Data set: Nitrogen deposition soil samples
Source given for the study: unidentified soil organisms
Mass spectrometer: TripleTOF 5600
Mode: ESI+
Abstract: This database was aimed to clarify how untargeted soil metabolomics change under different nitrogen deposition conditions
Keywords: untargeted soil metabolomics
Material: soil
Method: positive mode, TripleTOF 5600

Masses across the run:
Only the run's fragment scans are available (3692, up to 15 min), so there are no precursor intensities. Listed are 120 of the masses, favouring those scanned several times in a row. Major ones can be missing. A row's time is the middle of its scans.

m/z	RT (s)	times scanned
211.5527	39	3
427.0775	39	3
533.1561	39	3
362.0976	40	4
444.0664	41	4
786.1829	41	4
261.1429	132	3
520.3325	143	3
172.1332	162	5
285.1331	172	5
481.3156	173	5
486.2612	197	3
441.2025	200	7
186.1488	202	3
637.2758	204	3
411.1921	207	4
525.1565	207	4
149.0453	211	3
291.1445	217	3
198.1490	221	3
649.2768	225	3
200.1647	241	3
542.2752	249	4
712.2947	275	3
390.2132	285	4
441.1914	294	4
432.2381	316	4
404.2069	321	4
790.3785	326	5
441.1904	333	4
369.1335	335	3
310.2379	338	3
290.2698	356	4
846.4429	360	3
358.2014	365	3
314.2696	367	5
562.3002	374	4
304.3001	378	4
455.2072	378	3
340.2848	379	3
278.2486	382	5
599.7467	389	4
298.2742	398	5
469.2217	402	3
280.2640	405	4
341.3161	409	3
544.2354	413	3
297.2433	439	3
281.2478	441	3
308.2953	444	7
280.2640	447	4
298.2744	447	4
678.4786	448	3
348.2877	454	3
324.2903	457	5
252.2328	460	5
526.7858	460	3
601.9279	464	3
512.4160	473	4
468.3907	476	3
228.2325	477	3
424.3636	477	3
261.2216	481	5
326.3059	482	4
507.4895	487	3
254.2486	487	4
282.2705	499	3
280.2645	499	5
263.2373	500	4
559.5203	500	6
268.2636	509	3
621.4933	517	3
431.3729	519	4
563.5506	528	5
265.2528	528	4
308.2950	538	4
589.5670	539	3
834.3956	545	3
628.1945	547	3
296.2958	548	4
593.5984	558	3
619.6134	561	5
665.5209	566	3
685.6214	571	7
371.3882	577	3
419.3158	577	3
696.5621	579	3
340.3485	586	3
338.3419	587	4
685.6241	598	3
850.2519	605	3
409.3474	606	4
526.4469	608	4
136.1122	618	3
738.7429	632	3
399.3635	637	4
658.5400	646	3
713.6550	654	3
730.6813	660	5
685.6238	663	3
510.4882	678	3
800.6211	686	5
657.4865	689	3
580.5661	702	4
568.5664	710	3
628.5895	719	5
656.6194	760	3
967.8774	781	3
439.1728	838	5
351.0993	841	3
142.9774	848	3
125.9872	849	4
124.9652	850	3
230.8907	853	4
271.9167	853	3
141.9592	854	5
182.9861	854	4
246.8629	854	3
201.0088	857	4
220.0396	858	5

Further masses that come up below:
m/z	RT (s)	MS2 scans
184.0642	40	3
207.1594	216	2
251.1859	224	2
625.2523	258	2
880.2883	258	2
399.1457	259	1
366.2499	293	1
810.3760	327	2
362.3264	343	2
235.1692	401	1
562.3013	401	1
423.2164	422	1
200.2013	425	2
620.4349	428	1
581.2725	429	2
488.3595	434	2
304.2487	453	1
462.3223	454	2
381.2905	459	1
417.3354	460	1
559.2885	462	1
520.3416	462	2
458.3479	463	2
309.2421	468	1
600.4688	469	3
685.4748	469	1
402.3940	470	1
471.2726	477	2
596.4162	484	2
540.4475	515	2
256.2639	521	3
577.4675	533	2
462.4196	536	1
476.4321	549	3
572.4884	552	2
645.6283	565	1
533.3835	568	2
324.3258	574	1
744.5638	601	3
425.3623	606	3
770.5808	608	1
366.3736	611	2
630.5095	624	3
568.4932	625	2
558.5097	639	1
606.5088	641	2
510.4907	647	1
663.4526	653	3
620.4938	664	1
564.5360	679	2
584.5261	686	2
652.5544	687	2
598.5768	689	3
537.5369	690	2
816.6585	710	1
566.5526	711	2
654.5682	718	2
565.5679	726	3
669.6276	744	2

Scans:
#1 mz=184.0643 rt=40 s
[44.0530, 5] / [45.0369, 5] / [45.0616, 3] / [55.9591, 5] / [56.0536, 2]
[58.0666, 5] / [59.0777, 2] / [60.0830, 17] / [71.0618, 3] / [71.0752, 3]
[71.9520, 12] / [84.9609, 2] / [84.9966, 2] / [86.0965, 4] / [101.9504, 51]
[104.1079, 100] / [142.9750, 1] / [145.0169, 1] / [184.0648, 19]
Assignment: [M]+ of C5H14NO4S; best candidate, uncertain: choline sulfate, C[N+](C)(C)CCOS(=O)(=O)[O-].
Possible structures for C5H13NO4S [M]+ (probability):
  choline sulfate, C[N+](C)(C)CCOS(=O)(=O)[O-] 0.69
  something else 0.31
Assigned peaks:
  58.0666 = C3H8N+
  104.1079 = C5H14NO+
  184.0648 = precursor

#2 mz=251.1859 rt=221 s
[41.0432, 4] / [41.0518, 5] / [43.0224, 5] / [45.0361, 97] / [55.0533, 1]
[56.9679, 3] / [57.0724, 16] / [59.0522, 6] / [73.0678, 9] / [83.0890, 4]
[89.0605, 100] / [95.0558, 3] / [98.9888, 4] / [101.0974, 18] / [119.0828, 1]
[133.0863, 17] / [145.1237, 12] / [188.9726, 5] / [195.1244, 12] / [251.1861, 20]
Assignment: [M+H]+ of C12H26O5; a weak lead is Tetraethyleneglycol monobutyl ether, CCCCOCCOCCOCCOCCO or something close to it. Likely class: Organooxygen compounds.
Possible structures for C12H26O5 [M+H]+ (probability):
  Tetraethyleneglycol monobutyl ether, CCCCOCCOCCOCCOCCO 0.36
  something else 0.64
Assigned peaks:
  89.0605 = C4H9O2+
  101.0974 = C6H13O+
  133.0863 = C6H13O3+
  145.1237 = C8H17O2+
  195.1244 = C8H19O5+
  251.1861 = precursor

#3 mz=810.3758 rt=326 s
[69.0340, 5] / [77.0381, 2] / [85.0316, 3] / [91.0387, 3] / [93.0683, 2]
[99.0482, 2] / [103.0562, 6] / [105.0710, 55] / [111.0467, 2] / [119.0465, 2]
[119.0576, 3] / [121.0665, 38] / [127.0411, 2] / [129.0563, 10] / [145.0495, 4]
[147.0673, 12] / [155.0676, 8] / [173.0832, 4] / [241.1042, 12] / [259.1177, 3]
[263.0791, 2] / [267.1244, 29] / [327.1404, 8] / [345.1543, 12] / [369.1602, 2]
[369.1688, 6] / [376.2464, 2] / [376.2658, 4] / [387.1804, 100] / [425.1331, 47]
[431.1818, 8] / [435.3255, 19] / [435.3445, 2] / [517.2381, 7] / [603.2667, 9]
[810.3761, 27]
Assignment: Likely CC(O)CC(=O)OC(C)CC(=O)OC(C)CC(=O)OC(C)CC(=O)OC(C)CC(=O)OC(C)CC(=O)OC(C)CC(=O)OC(C)CC(=O)OC(C)CC(=O)O (C36H56O19, [M+NH4]+).
Possible structures for C36H56O19 [M+NH4]+ (probability):
  CC(O)CC(=O)OC(C)CC(=O)OC(C)CC(=O)OC(C)CC(=O)OC(C)CC(=O)OC(C)CC(=O)OC(C)CC(=O)OC(C)CC(=O)OC(C)CC(=O)O 0.73
  something else 0.27
Assigned peaks:
  69.0340 = C4H5O+
  105.0710 = C8H9+
  121.0665 = C8H9O+
  129.0563 = C6H9O3+
  145.0495 = C6H9O4+ (piece *CC(=O)OC(C)CC(=O)O)
  241.1042 = C19H13+
  267.1244 = C14H19O5+
  327.1404 = C23H19O2+
  345.1543 = C16H25O8+
  369.1688 = C22H25O5+
  376.2658 = C26H34NO+
  387.1804 = C22H27O6+
  431.1818 = C34H23+
  435.3255 = C30H43O2+
  603.2667 = C28H43O14+
  810.3761 = precursor

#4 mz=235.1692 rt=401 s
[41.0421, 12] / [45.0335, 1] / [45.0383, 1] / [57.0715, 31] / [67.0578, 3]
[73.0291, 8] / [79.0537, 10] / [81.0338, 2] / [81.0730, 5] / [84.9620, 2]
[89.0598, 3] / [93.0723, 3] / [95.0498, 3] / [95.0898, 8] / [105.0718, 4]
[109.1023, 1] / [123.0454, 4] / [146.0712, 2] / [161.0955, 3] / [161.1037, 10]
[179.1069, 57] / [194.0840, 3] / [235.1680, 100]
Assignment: Likely 3,5-Ditert-butyl-4-hydroxybenzaldehyde, CC(C)(C)c1cc(C=O)cc(C(C)(C)C)c1O (C15H22O2, [M+H]+).
Possible structures for C15H22O2 [M+H]+ (probability):
  3,5-Ditert-butyl-4-hydroxybenzaldehyde, CC(C)(C)c1cc(C=O)cc(C(C)(C)C)c1O 0.81
  3,5-Di-tert-butylsalicylaldehyde, CC(C)(C)c1cc(C=O)c(O)c(C(C)(C)C)c1 0.06
  something else 0.13
Assigned peaks:
  57.0715 = C4H9+ (piece *C(C)(C)C)
  73.0291 = C3H5O2+
  79.0537 = C6H7+
  95.0498 = C6H7O+
  123.0454 = C7H7O2+
  161.0955 = C11H13O+
  179.1069 = C11H15O2+ (piece *c1cc(C=O)cc(C(C)(C)C)c1O)
  235.1680 = precursor

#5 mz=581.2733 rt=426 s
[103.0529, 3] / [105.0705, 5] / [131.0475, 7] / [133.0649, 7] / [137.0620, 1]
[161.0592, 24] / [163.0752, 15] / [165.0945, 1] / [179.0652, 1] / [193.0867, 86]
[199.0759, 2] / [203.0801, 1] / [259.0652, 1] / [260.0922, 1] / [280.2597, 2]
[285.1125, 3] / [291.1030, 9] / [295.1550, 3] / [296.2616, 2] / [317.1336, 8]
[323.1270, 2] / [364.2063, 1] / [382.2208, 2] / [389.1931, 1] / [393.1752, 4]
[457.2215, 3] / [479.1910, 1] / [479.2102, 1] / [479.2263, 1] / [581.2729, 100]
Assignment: [M+Na]+ of C31H42O9; best candidate, uncertain: COc1cc(C(OC)C(COC(=O)CC(C)C)Oc2ccc(C=CCOC(=O)CC(C)C)cc2OC)ccc1O.
Possible structures for C31H42O9 [M+Na]+ (probability):
  COc1cc(C(OC)C(COC(=O)CC(C)C)Oc2ccc(C=CCOC(=O)CC(C)C)cc2OC)ccc1O 0.53
  something else 0.47
Assigned peaks:
  105.0705 = C8H9+
  131.0475 = C7H8NaO+
  133.0649 = C9H9O+
  163.0752 = C10H11O2+
  193.0867 = C11H13O3+
  291.1030 = C19H15O3+
  581.2729 = precursor

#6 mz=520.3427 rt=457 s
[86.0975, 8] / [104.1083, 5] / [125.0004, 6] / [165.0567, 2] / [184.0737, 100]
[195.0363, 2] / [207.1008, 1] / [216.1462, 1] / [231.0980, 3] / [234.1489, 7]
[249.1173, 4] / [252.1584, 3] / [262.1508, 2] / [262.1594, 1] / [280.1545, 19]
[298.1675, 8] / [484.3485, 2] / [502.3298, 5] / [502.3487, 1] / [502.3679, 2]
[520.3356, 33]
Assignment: LPC 18:2, C26H50NO7P, [M+H]+; lysophosphatidylcholine by its class-specific fragments. The chain is known only by its carbons and double bonds.
Assigned peaks:
  86.0975 = C5H12N+
  104.1083 = C5H14NO+
  125.0004 = C2H6O4P+
  184.0737 = C5H15NO4P+
  234.1489 = C14H20NO2+
  280.1545 = C15H22NO4+
  502.3298 = C26H49NO6P+
  520.3356 = precursor

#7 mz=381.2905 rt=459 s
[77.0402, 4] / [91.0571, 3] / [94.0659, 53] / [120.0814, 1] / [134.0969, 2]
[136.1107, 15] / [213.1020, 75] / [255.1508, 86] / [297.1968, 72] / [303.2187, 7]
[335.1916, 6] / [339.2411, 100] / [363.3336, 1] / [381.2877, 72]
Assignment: [M+H]+ of C25H36N2O; a weak lead is 1,3-bis[2,6-di(propan-2-yl)phenyl]urea, CC(C)c1cccc(C(C)C)c1NC(=O)Nc1c(C(C)C)cccc1C(C)C or something close to it. Likely class: Benzene and substituted derivatives.
Possible structures for C25H36N2O [M+H]+ (probability):
  1,3-bis[2,6-di(propan-2-yl)phenyl]urea, CC(C)c1cccc(C(C)C)c1NC(=O)Nc1c(C(C)C)cccc1C(C)C 0.37
  something else 0.63
Assigned peaks:
  94.0659 = C6H8N+
  213.1020 = C13H13N2O+
  255.1508 = C16H19N2O+
  297.1968 = C19H25N2O+
  339.2411 = C22H31N2O+
  381.2877 = precursor

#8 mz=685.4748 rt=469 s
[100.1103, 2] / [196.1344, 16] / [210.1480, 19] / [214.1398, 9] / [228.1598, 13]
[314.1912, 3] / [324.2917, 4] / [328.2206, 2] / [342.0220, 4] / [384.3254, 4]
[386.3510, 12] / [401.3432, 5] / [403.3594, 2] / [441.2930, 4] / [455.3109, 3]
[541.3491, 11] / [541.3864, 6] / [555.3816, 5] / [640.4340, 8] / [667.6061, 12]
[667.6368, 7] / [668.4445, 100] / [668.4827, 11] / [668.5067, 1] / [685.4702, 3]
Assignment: [M+NH4]+ of C35H61N3O9; a weak lead is CCC(C)C1C(=O)OC(C(C)C)C(=O)N(C)C(CC(C)C)C(=O)OC(C(C)C)C(=O)N(C)C(C(C)C)C(=O)OC(C(C)C)C(=O)N1C or something close to it. Likely class: Peptidomimetics.
Possible structures for C35H61N3O9 [M+NH4]+ (probability):
  Enniatin A1, CCC(C)C1C(=O)OC(C(C)C)C(=O)N(C)C(C(C)CC)C(=O)OC(C(C)C)C(=O)N(C)C(C(C)C)C(=O)OC(C(C)C)C(=O)N1C 0.07
  CCC(C)C1C(=O)OC(C(C)C)C(=O)N(C)C(CC(C)C)C(=O)OC(C(C)C)C(=O)N(C)C(C(C)C)C(=O)OC(C(C)C)C(=O)N1C 0.07
  CCC(C)C1OC(=O)C(C(C)C)N(C)C(=O)C(C(C)C)OC(=O)C(CC(C)C)N(C)C(=O)C(C(C)C)OC(=O)C(C(C)C)N(C)C1=O 0.05
  CCC(C)C1OC(=O)C(C(C)C)N(C)C(=O)C(C(C)C)OC(=O)C(C(C)C)N(C)C(=O)C(C(C)C)OC(=O)C(CC(C)C)N(C)C1=O 0.05
  something else 0.76
Assigned peaks:
  196.1344 = C11H18NO2+
  228.1598 = C12H22NO3+
  401.3432 = C27H45O2+
  441.2930 = C18H41N4O8+
  668.4445 = C35H62N3O9+
  685.4702 = precursor

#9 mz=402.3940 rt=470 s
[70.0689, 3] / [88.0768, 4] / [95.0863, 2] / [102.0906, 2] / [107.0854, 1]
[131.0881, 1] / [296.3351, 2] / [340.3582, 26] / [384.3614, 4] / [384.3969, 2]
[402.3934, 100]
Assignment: [M+H]+ of C24H51NO3; a weak lead is 2-[2-(2-hydroxyethoxy)ethyl-octadecylamino]ethanol, CCCCCCCCCCCCCCCCCCN(CCO)CCOCCO or something close to it.
Assigned peaks:
  88.0768 = C4H10NO+
  95.0863 = C7H11+
  102.0906 = C5H12NO+
  340.3582 = C22H46NO+
  402.3934 = precursor

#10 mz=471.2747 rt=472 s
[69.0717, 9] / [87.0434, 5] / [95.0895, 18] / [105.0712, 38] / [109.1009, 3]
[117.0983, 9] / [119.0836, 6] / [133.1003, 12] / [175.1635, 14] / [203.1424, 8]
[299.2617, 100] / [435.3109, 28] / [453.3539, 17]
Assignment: Likely the lipid LPG 15:0 (C21H43O9P, [M+H]+). A better scan would help confirm this.
Assigned peaks:
  87.0434 = C4H7O2+
  105.0712 = C8H9+
  133.1003 = C10H13+
  203.1424 = C14H19O+
  299.2617 = C18H35O3+

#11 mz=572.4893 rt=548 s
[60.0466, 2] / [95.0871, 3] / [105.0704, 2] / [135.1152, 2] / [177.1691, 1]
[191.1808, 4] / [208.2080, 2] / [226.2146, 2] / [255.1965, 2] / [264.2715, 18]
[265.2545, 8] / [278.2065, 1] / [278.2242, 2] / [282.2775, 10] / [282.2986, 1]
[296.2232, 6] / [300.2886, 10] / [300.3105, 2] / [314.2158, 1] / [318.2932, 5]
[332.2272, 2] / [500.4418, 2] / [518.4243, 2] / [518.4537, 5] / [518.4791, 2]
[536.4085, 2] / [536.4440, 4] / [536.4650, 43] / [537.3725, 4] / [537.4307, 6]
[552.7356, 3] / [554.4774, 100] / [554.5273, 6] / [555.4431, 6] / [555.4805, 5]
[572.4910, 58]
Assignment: Tentatively the lipid Cer 33:1;O5 (C33H65NO6, [M+H]+).
Assigned peaks:
  264.2715 = C18H34N+
  265.2545 = C18H33O+
  282.2775 = C18H36NO+
  296.2232 = C17H30NO3+
  300.2886 = C18H38NO2+
  536.4650 = C33H62NO4+
  554.4774 = C33H64NO5+
  572.4910 = precursor

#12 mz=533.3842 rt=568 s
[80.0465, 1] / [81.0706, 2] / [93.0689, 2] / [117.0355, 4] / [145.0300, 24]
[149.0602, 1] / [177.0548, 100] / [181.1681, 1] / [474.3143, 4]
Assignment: Likely COc1cc(C=CC(=O)OCCCCCCCCCCCCCCCCCCCCCC(=O)O)ccc1O or a close isomer (C32H52O6, [M+H]+).
Assigned peaks:
  145.0300 = C9H5O2+
  177.0548 = C10H9O3+

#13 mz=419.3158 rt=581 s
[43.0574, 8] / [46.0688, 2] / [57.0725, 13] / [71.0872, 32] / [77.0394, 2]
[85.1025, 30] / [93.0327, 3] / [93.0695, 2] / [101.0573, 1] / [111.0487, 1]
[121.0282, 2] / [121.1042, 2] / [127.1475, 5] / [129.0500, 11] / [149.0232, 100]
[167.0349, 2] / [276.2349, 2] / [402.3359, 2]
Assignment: Level 2: Bis(3,5,5-trimethylhexyl) phthalate | C26H42O4 | [M+H]+ | O=C(OCCC(C)CC(C)(C)C)c1ccccc1C(=O)OCCC(C)CC(C)(C)C Alternative with the same formula: Maxacalcitol (C=C1C(=CC=C2CCCC3(C)C2CCC3C(C)OCCC(C)(C)O)CC(O)CC1O).
Assigned peaks:
  71.0872 = C5H11+
  85.1025 = C6H13+
  127.1475 = C9H19+
  149.0232 = C8H5O3+
  167.0349 = C8H7O4+

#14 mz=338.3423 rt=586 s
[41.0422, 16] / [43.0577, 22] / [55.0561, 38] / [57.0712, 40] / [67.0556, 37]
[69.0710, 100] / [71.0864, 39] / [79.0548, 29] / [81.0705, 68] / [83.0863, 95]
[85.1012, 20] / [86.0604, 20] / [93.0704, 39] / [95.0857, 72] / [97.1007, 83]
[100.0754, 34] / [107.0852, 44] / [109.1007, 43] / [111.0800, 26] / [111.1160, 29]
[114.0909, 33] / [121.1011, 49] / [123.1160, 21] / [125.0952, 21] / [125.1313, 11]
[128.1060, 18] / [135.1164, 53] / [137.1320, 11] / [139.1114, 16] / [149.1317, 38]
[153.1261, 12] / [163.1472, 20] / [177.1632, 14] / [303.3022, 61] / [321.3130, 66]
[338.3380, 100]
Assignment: C22H43NO, seen as [M+H]+: FA 22:1 amide.
Assigned peaks:
  57.0712 = C4H9+
  67.0556 = C5H7+
  69.0710 = C5H9+
  71.0864 = C5H11+
  79.0548 = C6H7+
  81.0705 = C6H9+
  83.0863 = C6H11+
  85.1012 = C6H13+
  86.0604 = C4H8NO+
  93.0704 = C7H9+
  95.0857 = C7H11+
  97.1007 = C7H13+
  100.0754 = C5H10NO+
  107.0852 = C8H11+
  109.1007 = C8H13+
  111.0800 = C7H11O+
  111.1160 = C8H15+
  114.0909 = C6H12NO+
  121.1011 = C9H13+
  123.1160 = C9H15+
  125.0952 = C8H13O+
  125.1313 = C9H17+
  128.1060 = C7H14NO+
  135.1164 = C10H15+
  137.1320 = C10H17+
  139.1114 = C9H15O+
  149.1317 = C11H17+
  163.1472 = C12H19+
  177.1632 = C13H21+

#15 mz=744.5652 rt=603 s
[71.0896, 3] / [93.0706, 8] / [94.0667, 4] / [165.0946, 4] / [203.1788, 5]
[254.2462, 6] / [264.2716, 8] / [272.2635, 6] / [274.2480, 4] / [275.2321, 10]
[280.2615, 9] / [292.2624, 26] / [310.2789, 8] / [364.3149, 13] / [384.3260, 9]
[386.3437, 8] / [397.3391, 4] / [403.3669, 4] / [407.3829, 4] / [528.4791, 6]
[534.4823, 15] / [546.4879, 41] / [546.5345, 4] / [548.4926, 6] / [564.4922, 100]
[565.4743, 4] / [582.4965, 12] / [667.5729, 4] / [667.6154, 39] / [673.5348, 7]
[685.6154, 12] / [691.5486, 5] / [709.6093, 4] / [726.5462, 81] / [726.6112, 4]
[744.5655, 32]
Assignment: Likely the lipid HexCer 35:2;O4 (C41H77NO10, [M+H]+).
Assigned peaks:
  93.0706 = C7H9+
  94.0667 = C6H8N+
  203.1788 = C15H23+
  254.2462 = C16H32NO+
  264.2716 = C18H34N+
  292.2624 = C19H34NO+
  384.3260 = C26H42NO+
  386.3437 = C26H44NO+
  546.4879 = C35H64NO3+
  565.4743 = C31H65O8+
  744.5655 = precursor

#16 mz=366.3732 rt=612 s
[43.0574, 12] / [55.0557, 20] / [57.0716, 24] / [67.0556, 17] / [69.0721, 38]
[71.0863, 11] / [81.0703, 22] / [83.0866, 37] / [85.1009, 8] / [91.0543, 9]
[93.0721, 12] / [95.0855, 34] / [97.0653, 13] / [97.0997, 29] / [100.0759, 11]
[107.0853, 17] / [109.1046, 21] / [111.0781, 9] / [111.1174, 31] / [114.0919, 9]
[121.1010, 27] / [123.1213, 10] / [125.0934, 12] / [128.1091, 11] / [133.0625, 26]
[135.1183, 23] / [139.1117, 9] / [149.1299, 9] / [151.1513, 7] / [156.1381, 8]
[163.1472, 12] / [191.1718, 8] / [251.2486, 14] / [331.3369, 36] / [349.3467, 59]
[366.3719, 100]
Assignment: Tentatively the lipid FA 24:1 amide (C24H47NO, [M+H]+).
Assigned peaks:
  55.0557 = C4H7+
  57.0716 = C4H9+
  67.0556 = C5H7+
  71.0863 = C5H11+
  81.0703 = C6H9+
  83.0866 = C6H11+
  85.1009 = C6H13+
  91.0543 = C7H7+
  95.0855 = C7H11+
  97.0653 = C6H9O+
  100.0759 = C5H10NO+
  107.0853 = C8H11+
  111.1174 = C8H15+
  114.0919 = C6H12NO+
  121.1010 = C9H13+
  135.1183 = C10H15+
  139.1117 = C9H15O+
  156.1381 = C9H18NO+
  163.1472 = C12H19+
  331.3369 = C24H43+
  349.3467 = C24H45O+
  366.3719 = precursor

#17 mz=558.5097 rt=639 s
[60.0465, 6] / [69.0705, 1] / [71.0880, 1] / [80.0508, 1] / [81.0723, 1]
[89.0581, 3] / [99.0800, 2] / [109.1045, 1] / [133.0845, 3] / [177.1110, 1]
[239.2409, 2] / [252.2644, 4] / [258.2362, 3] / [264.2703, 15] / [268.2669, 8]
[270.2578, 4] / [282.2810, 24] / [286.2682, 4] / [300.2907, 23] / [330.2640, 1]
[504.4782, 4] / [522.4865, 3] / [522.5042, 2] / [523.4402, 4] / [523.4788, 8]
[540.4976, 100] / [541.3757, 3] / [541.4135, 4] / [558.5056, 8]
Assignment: Tentatively the lipid Cer 33:0;O4 (C33H67NO5, [M+H]+).
Assigned peaks:
  264.2703 = C18H34N+
  268.2669 = C17H34NO+
  282.2810 = C18H36NO+
  300.2907 = C18H38NO2+
  523.4788 = C33H63O4+
  540.4976 = C33H66NO4+
  558.5056 = precursor

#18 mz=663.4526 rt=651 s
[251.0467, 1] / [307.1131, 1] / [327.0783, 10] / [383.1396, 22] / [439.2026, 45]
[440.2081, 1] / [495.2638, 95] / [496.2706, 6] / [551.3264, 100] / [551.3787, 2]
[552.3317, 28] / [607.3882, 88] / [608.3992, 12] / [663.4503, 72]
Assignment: C42H63O4P, seen as [M+H]+. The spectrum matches Tris(2,4-di-tert-butylphenyl)phosphate, CC(C)(C)c1ccc(OP(=O)(Oc2ccc(C(C)(C)C)cc2C(C)(C)C)Oc2ccc(C(C)(C)C)cc2C(C)(C)C)c(C(C)(C)C)c1 (MSI level 2).
Assigned peaks:
  383.1396 = C22H24O4P+
  439.2026 = C26H32O4P+
  495.2638 = C30H40O4P+
  551.3264 = C34H48O4P+
  607.3882 = C38H56O4P+
  663.4503 = precursor

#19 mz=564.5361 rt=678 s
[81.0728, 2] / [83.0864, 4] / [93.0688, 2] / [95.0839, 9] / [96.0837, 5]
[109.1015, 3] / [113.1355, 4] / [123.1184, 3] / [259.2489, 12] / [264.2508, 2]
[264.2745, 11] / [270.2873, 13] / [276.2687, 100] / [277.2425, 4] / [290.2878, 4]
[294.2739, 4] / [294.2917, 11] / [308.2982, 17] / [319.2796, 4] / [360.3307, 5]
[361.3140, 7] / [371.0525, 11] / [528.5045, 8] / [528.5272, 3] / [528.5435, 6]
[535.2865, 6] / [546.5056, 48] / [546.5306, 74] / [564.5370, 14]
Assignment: Likely the lipid Cer 36:2;O2 (C36H69NO3, [M+H]+).
Assigned peaks:
  83.0864 = C6H11+
  276.2687 = C19H34N+
  290.2878 = C20H36N+
  308.2982 = C20H38NO+
  546.5306 = C36H68NO2+
  564.5370 = precursor

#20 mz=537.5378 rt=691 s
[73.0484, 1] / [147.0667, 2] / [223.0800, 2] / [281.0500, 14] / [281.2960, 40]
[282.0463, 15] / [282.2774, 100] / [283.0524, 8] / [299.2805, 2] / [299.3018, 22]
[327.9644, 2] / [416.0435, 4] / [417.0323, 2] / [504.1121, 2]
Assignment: Likely N-[2-(hexadecanoylamino)ethyl]hexadecanamide, CCCCCCCCCCCCCCCC(=O)NCCNC(=O)CCCCCCCCCCCCCCC or a close isomer (C34H68N2O2, [M+H]+).
Assigned peaks:
  281.2960 = C18H37N2+
  282.2774 = C18H36NO+

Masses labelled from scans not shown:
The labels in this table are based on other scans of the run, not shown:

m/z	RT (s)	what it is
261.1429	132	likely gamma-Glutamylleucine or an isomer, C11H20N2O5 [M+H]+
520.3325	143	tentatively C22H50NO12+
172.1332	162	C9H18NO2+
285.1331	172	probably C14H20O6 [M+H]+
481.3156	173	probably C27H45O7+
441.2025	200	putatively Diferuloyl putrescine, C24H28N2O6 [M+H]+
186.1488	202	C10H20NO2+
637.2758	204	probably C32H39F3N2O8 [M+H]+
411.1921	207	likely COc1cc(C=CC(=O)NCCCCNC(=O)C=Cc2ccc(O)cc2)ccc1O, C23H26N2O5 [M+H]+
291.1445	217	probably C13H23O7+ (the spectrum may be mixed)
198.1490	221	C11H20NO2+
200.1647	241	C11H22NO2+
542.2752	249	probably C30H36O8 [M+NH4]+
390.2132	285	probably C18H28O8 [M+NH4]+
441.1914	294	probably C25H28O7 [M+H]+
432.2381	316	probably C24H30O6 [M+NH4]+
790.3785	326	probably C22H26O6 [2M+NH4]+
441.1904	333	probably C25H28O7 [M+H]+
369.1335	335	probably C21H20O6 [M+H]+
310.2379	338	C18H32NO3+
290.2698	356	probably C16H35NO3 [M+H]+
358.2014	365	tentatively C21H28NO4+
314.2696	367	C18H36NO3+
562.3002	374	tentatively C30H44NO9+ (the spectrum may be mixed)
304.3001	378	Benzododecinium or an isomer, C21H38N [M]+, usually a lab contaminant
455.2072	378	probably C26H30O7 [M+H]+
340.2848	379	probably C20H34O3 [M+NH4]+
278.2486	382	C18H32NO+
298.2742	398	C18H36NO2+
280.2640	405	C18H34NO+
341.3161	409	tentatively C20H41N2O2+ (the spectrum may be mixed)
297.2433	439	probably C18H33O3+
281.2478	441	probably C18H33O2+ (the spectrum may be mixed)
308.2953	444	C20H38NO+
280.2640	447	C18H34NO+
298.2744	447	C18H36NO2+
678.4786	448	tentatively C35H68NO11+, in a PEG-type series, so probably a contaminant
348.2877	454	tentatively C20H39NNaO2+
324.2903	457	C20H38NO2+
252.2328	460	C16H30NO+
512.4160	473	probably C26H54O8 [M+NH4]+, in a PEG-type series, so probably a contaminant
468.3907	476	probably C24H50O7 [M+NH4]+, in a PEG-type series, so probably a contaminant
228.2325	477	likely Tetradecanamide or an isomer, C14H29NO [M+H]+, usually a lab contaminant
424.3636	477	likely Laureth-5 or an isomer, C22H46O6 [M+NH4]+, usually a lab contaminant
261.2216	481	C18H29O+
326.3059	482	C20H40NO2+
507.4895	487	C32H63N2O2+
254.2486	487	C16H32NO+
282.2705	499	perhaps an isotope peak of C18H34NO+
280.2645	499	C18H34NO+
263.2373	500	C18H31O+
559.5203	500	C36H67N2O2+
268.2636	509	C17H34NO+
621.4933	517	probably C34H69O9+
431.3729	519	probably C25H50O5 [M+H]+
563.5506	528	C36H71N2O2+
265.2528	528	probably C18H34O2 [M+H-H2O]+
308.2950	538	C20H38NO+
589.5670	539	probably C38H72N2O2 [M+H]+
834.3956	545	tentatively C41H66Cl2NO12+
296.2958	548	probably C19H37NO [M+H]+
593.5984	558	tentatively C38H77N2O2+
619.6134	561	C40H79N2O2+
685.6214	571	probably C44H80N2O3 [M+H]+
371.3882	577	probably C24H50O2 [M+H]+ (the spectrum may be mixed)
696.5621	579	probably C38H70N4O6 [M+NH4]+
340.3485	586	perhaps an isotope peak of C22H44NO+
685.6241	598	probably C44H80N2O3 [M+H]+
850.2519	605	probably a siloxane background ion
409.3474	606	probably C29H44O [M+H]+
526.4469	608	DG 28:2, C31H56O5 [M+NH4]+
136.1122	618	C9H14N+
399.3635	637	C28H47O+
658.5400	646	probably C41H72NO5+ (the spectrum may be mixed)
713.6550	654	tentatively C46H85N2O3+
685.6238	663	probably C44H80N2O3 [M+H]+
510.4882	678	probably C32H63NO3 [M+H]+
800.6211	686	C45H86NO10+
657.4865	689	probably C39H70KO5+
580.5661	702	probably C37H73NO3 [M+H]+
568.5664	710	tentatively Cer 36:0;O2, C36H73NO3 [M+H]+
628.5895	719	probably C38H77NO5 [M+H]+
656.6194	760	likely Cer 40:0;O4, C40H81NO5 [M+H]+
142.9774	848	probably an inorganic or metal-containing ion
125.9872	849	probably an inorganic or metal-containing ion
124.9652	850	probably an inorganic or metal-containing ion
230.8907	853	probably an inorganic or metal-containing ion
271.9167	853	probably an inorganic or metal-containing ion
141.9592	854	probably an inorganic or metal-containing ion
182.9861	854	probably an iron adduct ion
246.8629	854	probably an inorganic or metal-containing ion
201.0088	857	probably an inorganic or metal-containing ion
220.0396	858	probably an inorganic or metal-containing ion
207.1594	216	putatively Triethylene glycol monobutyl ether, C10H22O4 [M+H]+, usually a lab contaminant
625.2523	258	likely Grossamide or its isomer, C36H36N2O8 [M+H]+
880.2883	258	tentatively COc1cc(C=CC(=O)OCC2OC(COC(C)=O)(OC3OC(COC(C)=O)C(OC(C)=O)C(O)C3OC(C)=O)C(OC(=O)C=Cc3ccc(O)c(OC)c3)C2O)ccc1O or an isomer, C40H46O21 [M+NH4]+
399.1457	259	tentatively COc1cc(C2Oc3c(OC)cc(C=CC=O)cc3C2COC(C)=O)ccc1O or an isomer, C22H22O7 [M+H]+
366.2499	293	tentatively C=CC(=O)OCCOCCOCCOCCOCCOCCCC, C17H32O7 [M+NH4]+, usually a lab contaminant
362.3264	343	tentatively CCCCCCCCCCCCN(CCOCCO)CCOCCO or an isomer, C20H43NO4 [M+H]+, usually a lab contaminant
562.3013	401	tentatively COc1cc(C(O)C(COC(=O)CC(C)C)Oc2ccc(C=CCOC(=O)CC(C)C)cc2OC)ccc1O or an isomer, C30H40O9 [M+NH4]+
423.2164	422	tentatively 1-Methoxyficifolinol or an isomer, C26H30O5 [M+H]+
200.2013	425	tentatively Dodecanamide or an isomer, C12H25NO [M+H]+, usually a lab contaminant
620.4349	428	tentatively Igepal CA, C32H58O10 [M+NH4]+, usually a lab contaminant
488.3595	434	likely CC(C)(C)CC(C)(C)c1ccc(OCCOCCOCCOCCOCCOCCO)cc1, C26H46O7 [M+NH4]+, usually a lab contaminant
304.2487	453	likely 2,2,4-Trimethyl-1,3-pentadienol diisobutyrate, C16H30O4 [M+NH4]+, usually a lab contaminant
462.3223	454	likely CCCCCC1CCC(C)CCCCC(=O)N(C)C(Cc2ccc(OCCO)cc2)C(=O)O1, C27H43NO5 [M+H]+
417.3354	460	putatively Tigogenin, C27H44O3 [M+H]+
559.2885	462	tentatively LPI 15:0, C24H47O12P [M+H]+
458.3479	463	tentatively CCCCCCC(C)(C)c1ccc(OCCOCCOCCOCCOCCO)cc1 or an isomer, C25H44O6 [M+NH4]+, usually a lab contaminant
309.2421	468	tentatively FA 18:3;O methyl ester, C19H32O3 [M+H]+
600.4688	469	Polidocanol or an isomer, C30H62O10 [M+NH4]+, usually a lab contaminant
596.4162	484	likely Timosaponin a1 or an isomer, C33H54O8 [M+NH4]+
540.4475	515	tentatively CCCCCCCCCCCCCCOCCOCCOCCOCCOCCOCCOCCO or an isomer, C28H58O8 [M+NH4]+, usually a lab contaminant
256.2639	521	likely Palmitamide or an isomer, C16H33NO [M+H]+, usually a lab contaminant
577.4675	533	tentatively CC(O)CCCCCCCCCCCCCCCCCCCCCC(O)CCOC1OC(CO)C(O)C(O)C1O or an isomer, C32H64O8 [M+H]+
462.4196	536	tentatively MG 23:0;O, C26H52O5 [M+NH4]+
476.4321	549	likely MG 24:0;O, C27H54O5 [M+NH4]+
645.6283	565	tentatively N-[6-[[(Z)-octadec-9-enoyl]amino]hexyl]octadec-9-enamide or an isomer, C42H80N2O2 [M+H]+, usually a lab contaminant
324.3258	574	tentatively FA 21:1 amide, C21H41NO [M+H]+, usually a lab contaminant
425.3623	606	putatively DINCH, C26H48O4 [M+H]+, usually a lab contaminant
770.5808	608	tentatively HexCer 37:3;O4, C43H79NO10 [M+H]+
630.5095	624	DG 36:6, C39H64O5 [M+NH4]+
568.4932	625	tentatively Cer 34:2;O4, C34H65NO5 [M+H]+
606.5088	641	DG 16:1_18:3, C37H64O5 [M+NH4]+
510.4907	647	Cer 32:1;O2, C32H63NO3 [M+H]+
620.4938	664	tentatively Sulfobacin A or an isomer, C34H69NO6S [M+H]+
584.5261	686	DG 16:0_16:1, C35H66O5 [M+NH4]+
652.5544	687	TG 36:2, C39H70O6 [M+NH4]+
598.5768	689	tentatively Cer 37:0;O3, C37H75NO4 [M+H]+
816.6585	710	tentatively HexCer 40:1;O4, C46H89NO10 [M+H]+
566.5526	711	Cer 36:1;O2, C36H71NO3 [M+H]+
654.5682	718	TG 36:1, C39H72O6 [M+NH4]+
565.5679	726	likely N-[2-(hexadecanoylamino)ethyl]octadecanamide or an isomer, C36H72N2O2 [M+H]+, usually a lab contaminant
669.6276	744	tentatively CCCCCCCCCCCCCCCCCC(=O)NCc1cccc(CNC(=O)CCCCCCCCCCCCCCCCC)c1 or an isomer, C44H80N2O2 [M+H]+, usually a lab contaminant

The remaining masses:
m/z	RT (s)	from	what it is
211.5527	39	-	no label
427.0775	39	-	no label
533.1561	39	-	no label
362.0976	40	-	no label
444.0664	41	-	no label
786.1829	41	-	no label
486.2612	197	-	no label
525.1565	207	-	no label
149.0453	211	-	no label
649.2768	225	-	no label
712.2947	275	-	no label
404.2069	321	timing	probably [M+NH4]+ of the molecule that gives 790.3785 (C22H26O6)
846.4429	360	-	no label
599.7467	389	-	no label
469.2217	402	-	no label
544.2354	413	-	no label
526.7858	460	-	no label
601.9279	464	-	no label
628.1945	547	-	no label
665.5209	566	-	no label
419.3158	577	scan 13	putatively Bis(3,5,5-trimethylhexyl) phthalate or an isomer, C26H42O4 [M+H]+, usually a lab contaminant
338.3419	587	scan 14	putatively FA 22:1 amide, C22H43NO [M+H]+, usually a lab contaminant
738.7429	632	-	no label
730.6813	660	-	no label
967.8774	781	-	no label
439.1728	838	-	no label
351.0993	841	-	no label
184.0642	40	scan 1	tentatively choline sulfate, C5H14NO4S [M]+
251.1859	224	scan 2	tentatively Tetraethyleneglycol monobutyl ether or an isomer, C12H26O5 [M+H]+, usually a lab contaminant
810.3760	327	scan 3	likely CC(O)CC(=O)OC(C)CC(=O)OC(C)CC(=O)OC(C)CC(=O)OC(C)CC(=O)OC(C)CC(=O)OC(C)CC(=O)OC(C)CC(=O)OC(C)CC(=O)O, C36H56O19 [M+NH4]+, usually a lab contaminant
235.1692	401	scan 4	likely 3,5-Ditert-butyl-4-hydroxybenzaldehyde, C15H22O2 [M+H]+, usually a lab contaminant
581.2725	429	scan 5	tentatively COc1cc(C(OC)C(COC(=O)CC(C)C)Oc2ccc(C=CCOC(=O)CC(C)C)cc2OC)ccc1O, C31H42O9 [M+Na]+
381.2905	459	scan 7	tentatively 1,3-bis[2,6-di(propan-2-yl)phenyl]urea or an isomer, C25H36N2O [M+H]+, usually a lab contaminant
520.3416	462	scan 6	LPC 18:2, C26H50NO7P [M+H]+
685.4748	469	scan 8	tentatively CCC(C)C1C(=O)OC(C(C)C)C(=O)N(C)C(CC(C)C)C(=O)OC(C(C)C)C(=O)N(C)C(C(C)C)C(=O)OC(C(C)C)C(=O)N1C or an isomer, C35H61N3O9 [M+NH4]+
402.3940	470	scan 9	tentatively 2-[2-(2-hydroxyethoxy)ethyl-octadecylamino]ethanol or an isomer, C24H51NO3 [M+H]+, usually a lab contaminant
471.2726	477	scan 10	likely LPG 15:0, C21H43O9P [M+H]+
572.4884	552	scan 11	tentatively Cer 33:1;O5, C33H65NO6 [M+H]+
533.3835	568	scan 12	likely COc1cc(C=CC(=O)OCCCCCCCCCCCCCCCCCCCCCC(=O)O)ccc1O or an isomer, C32H52O6 [M+H]+
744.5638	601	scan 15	likely HexCer 35:2;O4, C41H77NO10 [M+H]+
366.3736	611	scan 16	tentatively FA 24:1 amide, C24H47NO [M+H]+, usually a lab contaminant
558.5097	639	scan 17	tentatively Cer 33:0;O4, C33H67NO5 [M+H]+
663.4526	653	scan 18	putatively Tris(2,4-di-tert-butylphenyl)phosphate, C42H63O4P [M+H]+, usually a lab contaminant
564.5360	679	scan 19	likely Cer 36:2;O2, C36H69NO3 [M+H]+
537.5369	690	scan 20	likely N-[2-(hexadecanoylamino)ethyl]hexadecanamide or an isomer, C34H68N2O2 [M+H]+, usually a lab contaminant

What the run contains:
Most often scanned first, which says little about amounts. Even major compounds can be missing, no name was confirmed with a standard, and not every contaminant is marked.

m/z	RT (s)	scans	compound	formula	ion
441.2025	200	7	putatively Diferuloyl putrescine	C24H28N2O6	[M+H]+
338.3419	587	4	putatively FA 22:1 amide, usually a lab contaminant	C22H43NO	[M+H]+
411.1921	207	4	likely COc1cc(C=CC(=O)NCCCCNC(=O)C=Cc2ccc(O)cc2)ccc1O	C23H26N2O5	[M+H]+
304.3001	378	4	Benzododecinium or an isomer, usually a lab contaminant	C21H38N	[M]+
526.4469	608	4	DG 28:2	C31H56O5	[M+NH4]+
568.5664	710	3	tentatively Cer 36:0;O2	C36H73NO3	[M+H]+
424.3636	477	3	likely Laureth-5 or an isomer, usually a lab contaminant	C22H46O6	[M+NH4]+
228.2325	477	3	likely Tetradecanamide or an isomer, usually a lab contaminant	C14H29NO	[M+H]+
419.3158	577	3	putatively Bis(3,5,5-trimethylhexyl) phthalate or an isomer, usually a lab contaminant	C26H42O4	[M+H]+
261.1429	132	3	likely gamma-Glutamylleucine or an isomer	C11H20N2O5	[M+H]+
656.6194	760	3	likely Cer 40:0;O4	C40H81NO5	[M+H]+
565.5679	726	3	likely N-[2-(hexadecanoylamino)ethyl]octadecanamide or an isomer, usually a lab contaminant	C36H72N2O2	[M+H]+
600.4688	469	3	Polidocanol or an isomer, usually a lab contaminant	C30H62O10	[M+NH4]+
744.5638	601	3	likely HexCer 35:2;O4	C41H77NO10	[M+H]+
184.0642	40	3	tentatively choline sulfate	C5H14NO4S	[M]+
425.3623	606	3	putatively DINCH, usually a lab contaminant	C26H48O4	[M+H]+
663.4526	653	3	putatively Tris(2,4-di-tert-butylphenyl)phosphate, usually a lab contaminant	C42H63O4P	[M+H]+
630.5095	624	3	DG 36:6	C39H64O5	[M+NH4]+
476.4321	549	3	likely MG 24:0;O	C27H54O5	[M+NH4]+
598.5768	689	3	tentatively Cer 37:0;O3	C37H75NO4	[M+H]+
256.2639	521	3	likely Palmitamide or an isomer, usually a lab contaminant	C16H33NO	[M+H]+
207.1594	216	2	putatively Triethylene glycol monobutyl ether, usually a lab contaminant	C10H22O4	[M+H]+
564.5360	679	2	likely Cer 36:2;O2	C36H69NO3	[M+H]+
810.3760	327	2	likely CC(O)CC(=O)OC(C)CC(=O)OC(C)CC(=O)OC(C)CC(=O)OC(C)CC(=O)OC(C)CC(=O)OC(C)CC(=O)OC(C)CC(=O)OC(C)CC(=O)O, usually a lab contaminant	C36H56O19	[M+NH4]+
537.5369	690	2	likely N-[2-(hexadecanoylamino)ethyl]hexadecanamide or an isomer, usually a lab contaminant	C34H68N2O2	[M+H]+
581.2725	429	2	tentatively COc1cc(C(OC)C(COC(=O)CC(C)C)Oc2ccc(C=CCOC(=O)CC(C)C)cc2OC)ccc1O	C31H42O9	[M+Na]+
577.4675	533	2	tentatively CC(O)CCCCCCCCCCCCCCCCCCCCCC(O)CCOC1OC(CO)C(O)C(O)C1O or an isomer	C32H64O8	[M+H]+
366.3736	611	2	tentatively FA 24:1 amide, usually a lab contaminant	C24H47NO	[M+H]+
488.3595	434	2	likely CC(C)(C)CC(C)(C)c1ccc(OCCOCCOCCOCCOCCOCCO)cc1, usually a lab contaminant	C26H46O7	[M+NH4]+
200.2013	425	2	tentatively Dodecanamide or an isomer, usually a lab contaminant	C12H25NO	[M+H]+
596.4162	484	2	likely Timosaponin a1 or an isomer	C33H54O8	[M+NH4]+
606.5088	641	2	DG 16:1_18:3	C37H64O5	[M+NH4]+
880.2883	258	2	tentatively COc1cc(C=CC(=O)OCC2OC(COC(C)=O)(OC3OC(COC(C)=O)C(OC(C)=O)C(O)C3OC(C)=O)C(OC(=O)C=Cc3ccc(O)c(OC)c3)C2O)ccc1O or an isomer	C40H46O21	[M+NH4]+
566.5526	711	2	Cer 36:1;O2	C36H71NO3	[M+H]+
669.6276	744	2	tentatively CCCCCCCCCCCCCCCCCC(=O)NCc1cccc(CNC(=O)CCCCCCCCCCCCCCCCC)c1 or an isomer, usually a lab contaminant	C44H80N2O2	[M+H]+
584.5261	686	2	DG 16:0_16:1	C35H66O5	[M+NH4]+
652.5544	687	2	TG 36:2	C39H70O6	[M+NH4]+
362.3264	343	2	tentatively CCCCCCCCCCCCN(CCOCCO)CCOCCO or an isomer, usually a lab contaminant	C20H43NO4	[M+H]+
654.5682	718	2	TG 36:1	C39H72O6	[M+NH4]+
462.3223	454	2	likely CCCCCC1CCC(C)CCCCC(=O)N(C)C(Cc2ccc(OCCO)cc2)C(=O)O1	C27H43NO5	[M+H]+
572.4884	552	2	tentatively Cer 33:1;O5	C33H65NO6	[M+H]+
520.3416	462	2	LPC 18:2	C26H50NO7P	[M+H]+
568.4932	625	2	tentatively Cer 34:2;O4	C34H65NO5	[M+H]+
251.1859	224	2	tentatively Tetraethyleneglycol monobutyl ether or an isomer, usually a lab contaminant	C12H26O5	[M+H]+
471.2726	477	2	likely LPG 15:0	C21H43O9P	[M+H]+
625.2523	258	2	likely Grossamide or its isomer	C36H36N2O8	[M+H]+
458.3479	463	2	tentatively CCCCCCC(C)(C)c1ccc(OCCOCCOCCOCCOCCO)cc1 or an isomer, usually a lab contaminant	C25H44O6	[M+NH4]+
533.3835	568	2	likely COc1cc(C=CC(=O)OCCCCCCCCCCCCCCCCCCCCCC(=O)O)ccc1O or an isomer	C32H52O6	[M+H]+
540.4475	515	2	tentatively CCCCCCCCCCCCCCOCCOCCOCCOCCOCCOCCOCCO or an isomer, usually a lab contaminant	C28H58O8	[M+NH4]+
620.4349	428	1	tentatively Igepal CA, usually a lab contaminant	C32H58O10	[M+NH4]+
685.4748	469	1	tentatively CCC(C)C1C(=O)OC(C(C)C)C(=O)N(C)C(CC(C)C)C(=O)OC(C(C)C)C(=O)N(C)C(C(C)C)C(=O)OC(C(C)C)C(=O)N1C or an isomer	C35H61N3O9	[M+NH4]+
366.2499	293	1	tentatively C=CC(=O)OCCOCCOCCOCCOCCOCCCC, usually a lab contaminant	C17H32O7	[M+NH4]+
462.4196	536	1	tentatively MG 23:0;O	C26H52O5	[M+NH4]+
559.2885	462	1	tentatively LPI 15:0	C24H47O12P	[M+H]+
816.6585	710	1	tentatively HexCer 40:1;O4	C46H89NO10	[M+H]+
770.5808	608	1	tentatively HexCer 37:3;O4	C43H79NO10	[M+H]+
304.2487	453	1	likely 2,2,4-Trimethyl-1,3-pentadienol diisobutyrate, usually a lab contaminant	C16H30O4	[M+NH4]+
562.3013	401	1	tentatively COc1cc(C(O)C(COC(=O)CC(C)C)Oc2ccc(C=CCOC(=O)CC(C)C)cc2OC)ccc1O or an isomer	C30H40O9	[M+NH4]+
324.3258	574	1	tentatively FA 21:1 amide, usually a lab contaminant	C21H41NO	[M+H]+
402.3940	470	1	tentatively 2-[2-(2-hydroxyethoxy)ethyl-octadecylamino]ethanol or an isomer, usually a lab contaminant	C24H51NO3	[M+H]+
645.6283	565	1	tentatively N-[6-[[(Z)-octadec-9-enoyl]amino]hexyl]octadec-9-enamide or an isomer, usually a lab contaminant	C42H80N2O2	[M+H]+
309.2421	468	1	tentatively FA 18:3;O methyl ester	C19H32O3	[M+H]+
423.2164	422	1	tentatively 1-Methoxyficifolinol or an isomer	C26H30O5	[M+H]+
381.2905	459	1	tentatively 1,3-bis[2,6-di(propan-2-yl)phenyl]urea or an isomer, usually a lab contaminant	C25H36N2O	[M+H]+
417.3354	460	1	putatively Tigogenin	C27H44O3	[M+H]+
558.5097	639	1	tentatively Cer 33:0;O4	C33H67NO5	[M+H]+
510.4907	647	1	Cer 32:1;O2	C32H63NO3	[M+H]+
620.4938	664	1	tentatively Sulfobacin A or an isomer	C34H69NO6S	[M+H]+
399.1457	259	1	tentatively COc1cc(C2Oc3c(OC)cc(C=CC=O)cc3C2COC(C)=O)ccc1O or an isomer	C22H22O7	[M+H]+
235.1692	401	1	likely 3,5-Ditert-butyl-4-hydroxybenzaldehyde, usually a lab contaminant	C15H22O2	[M+H]+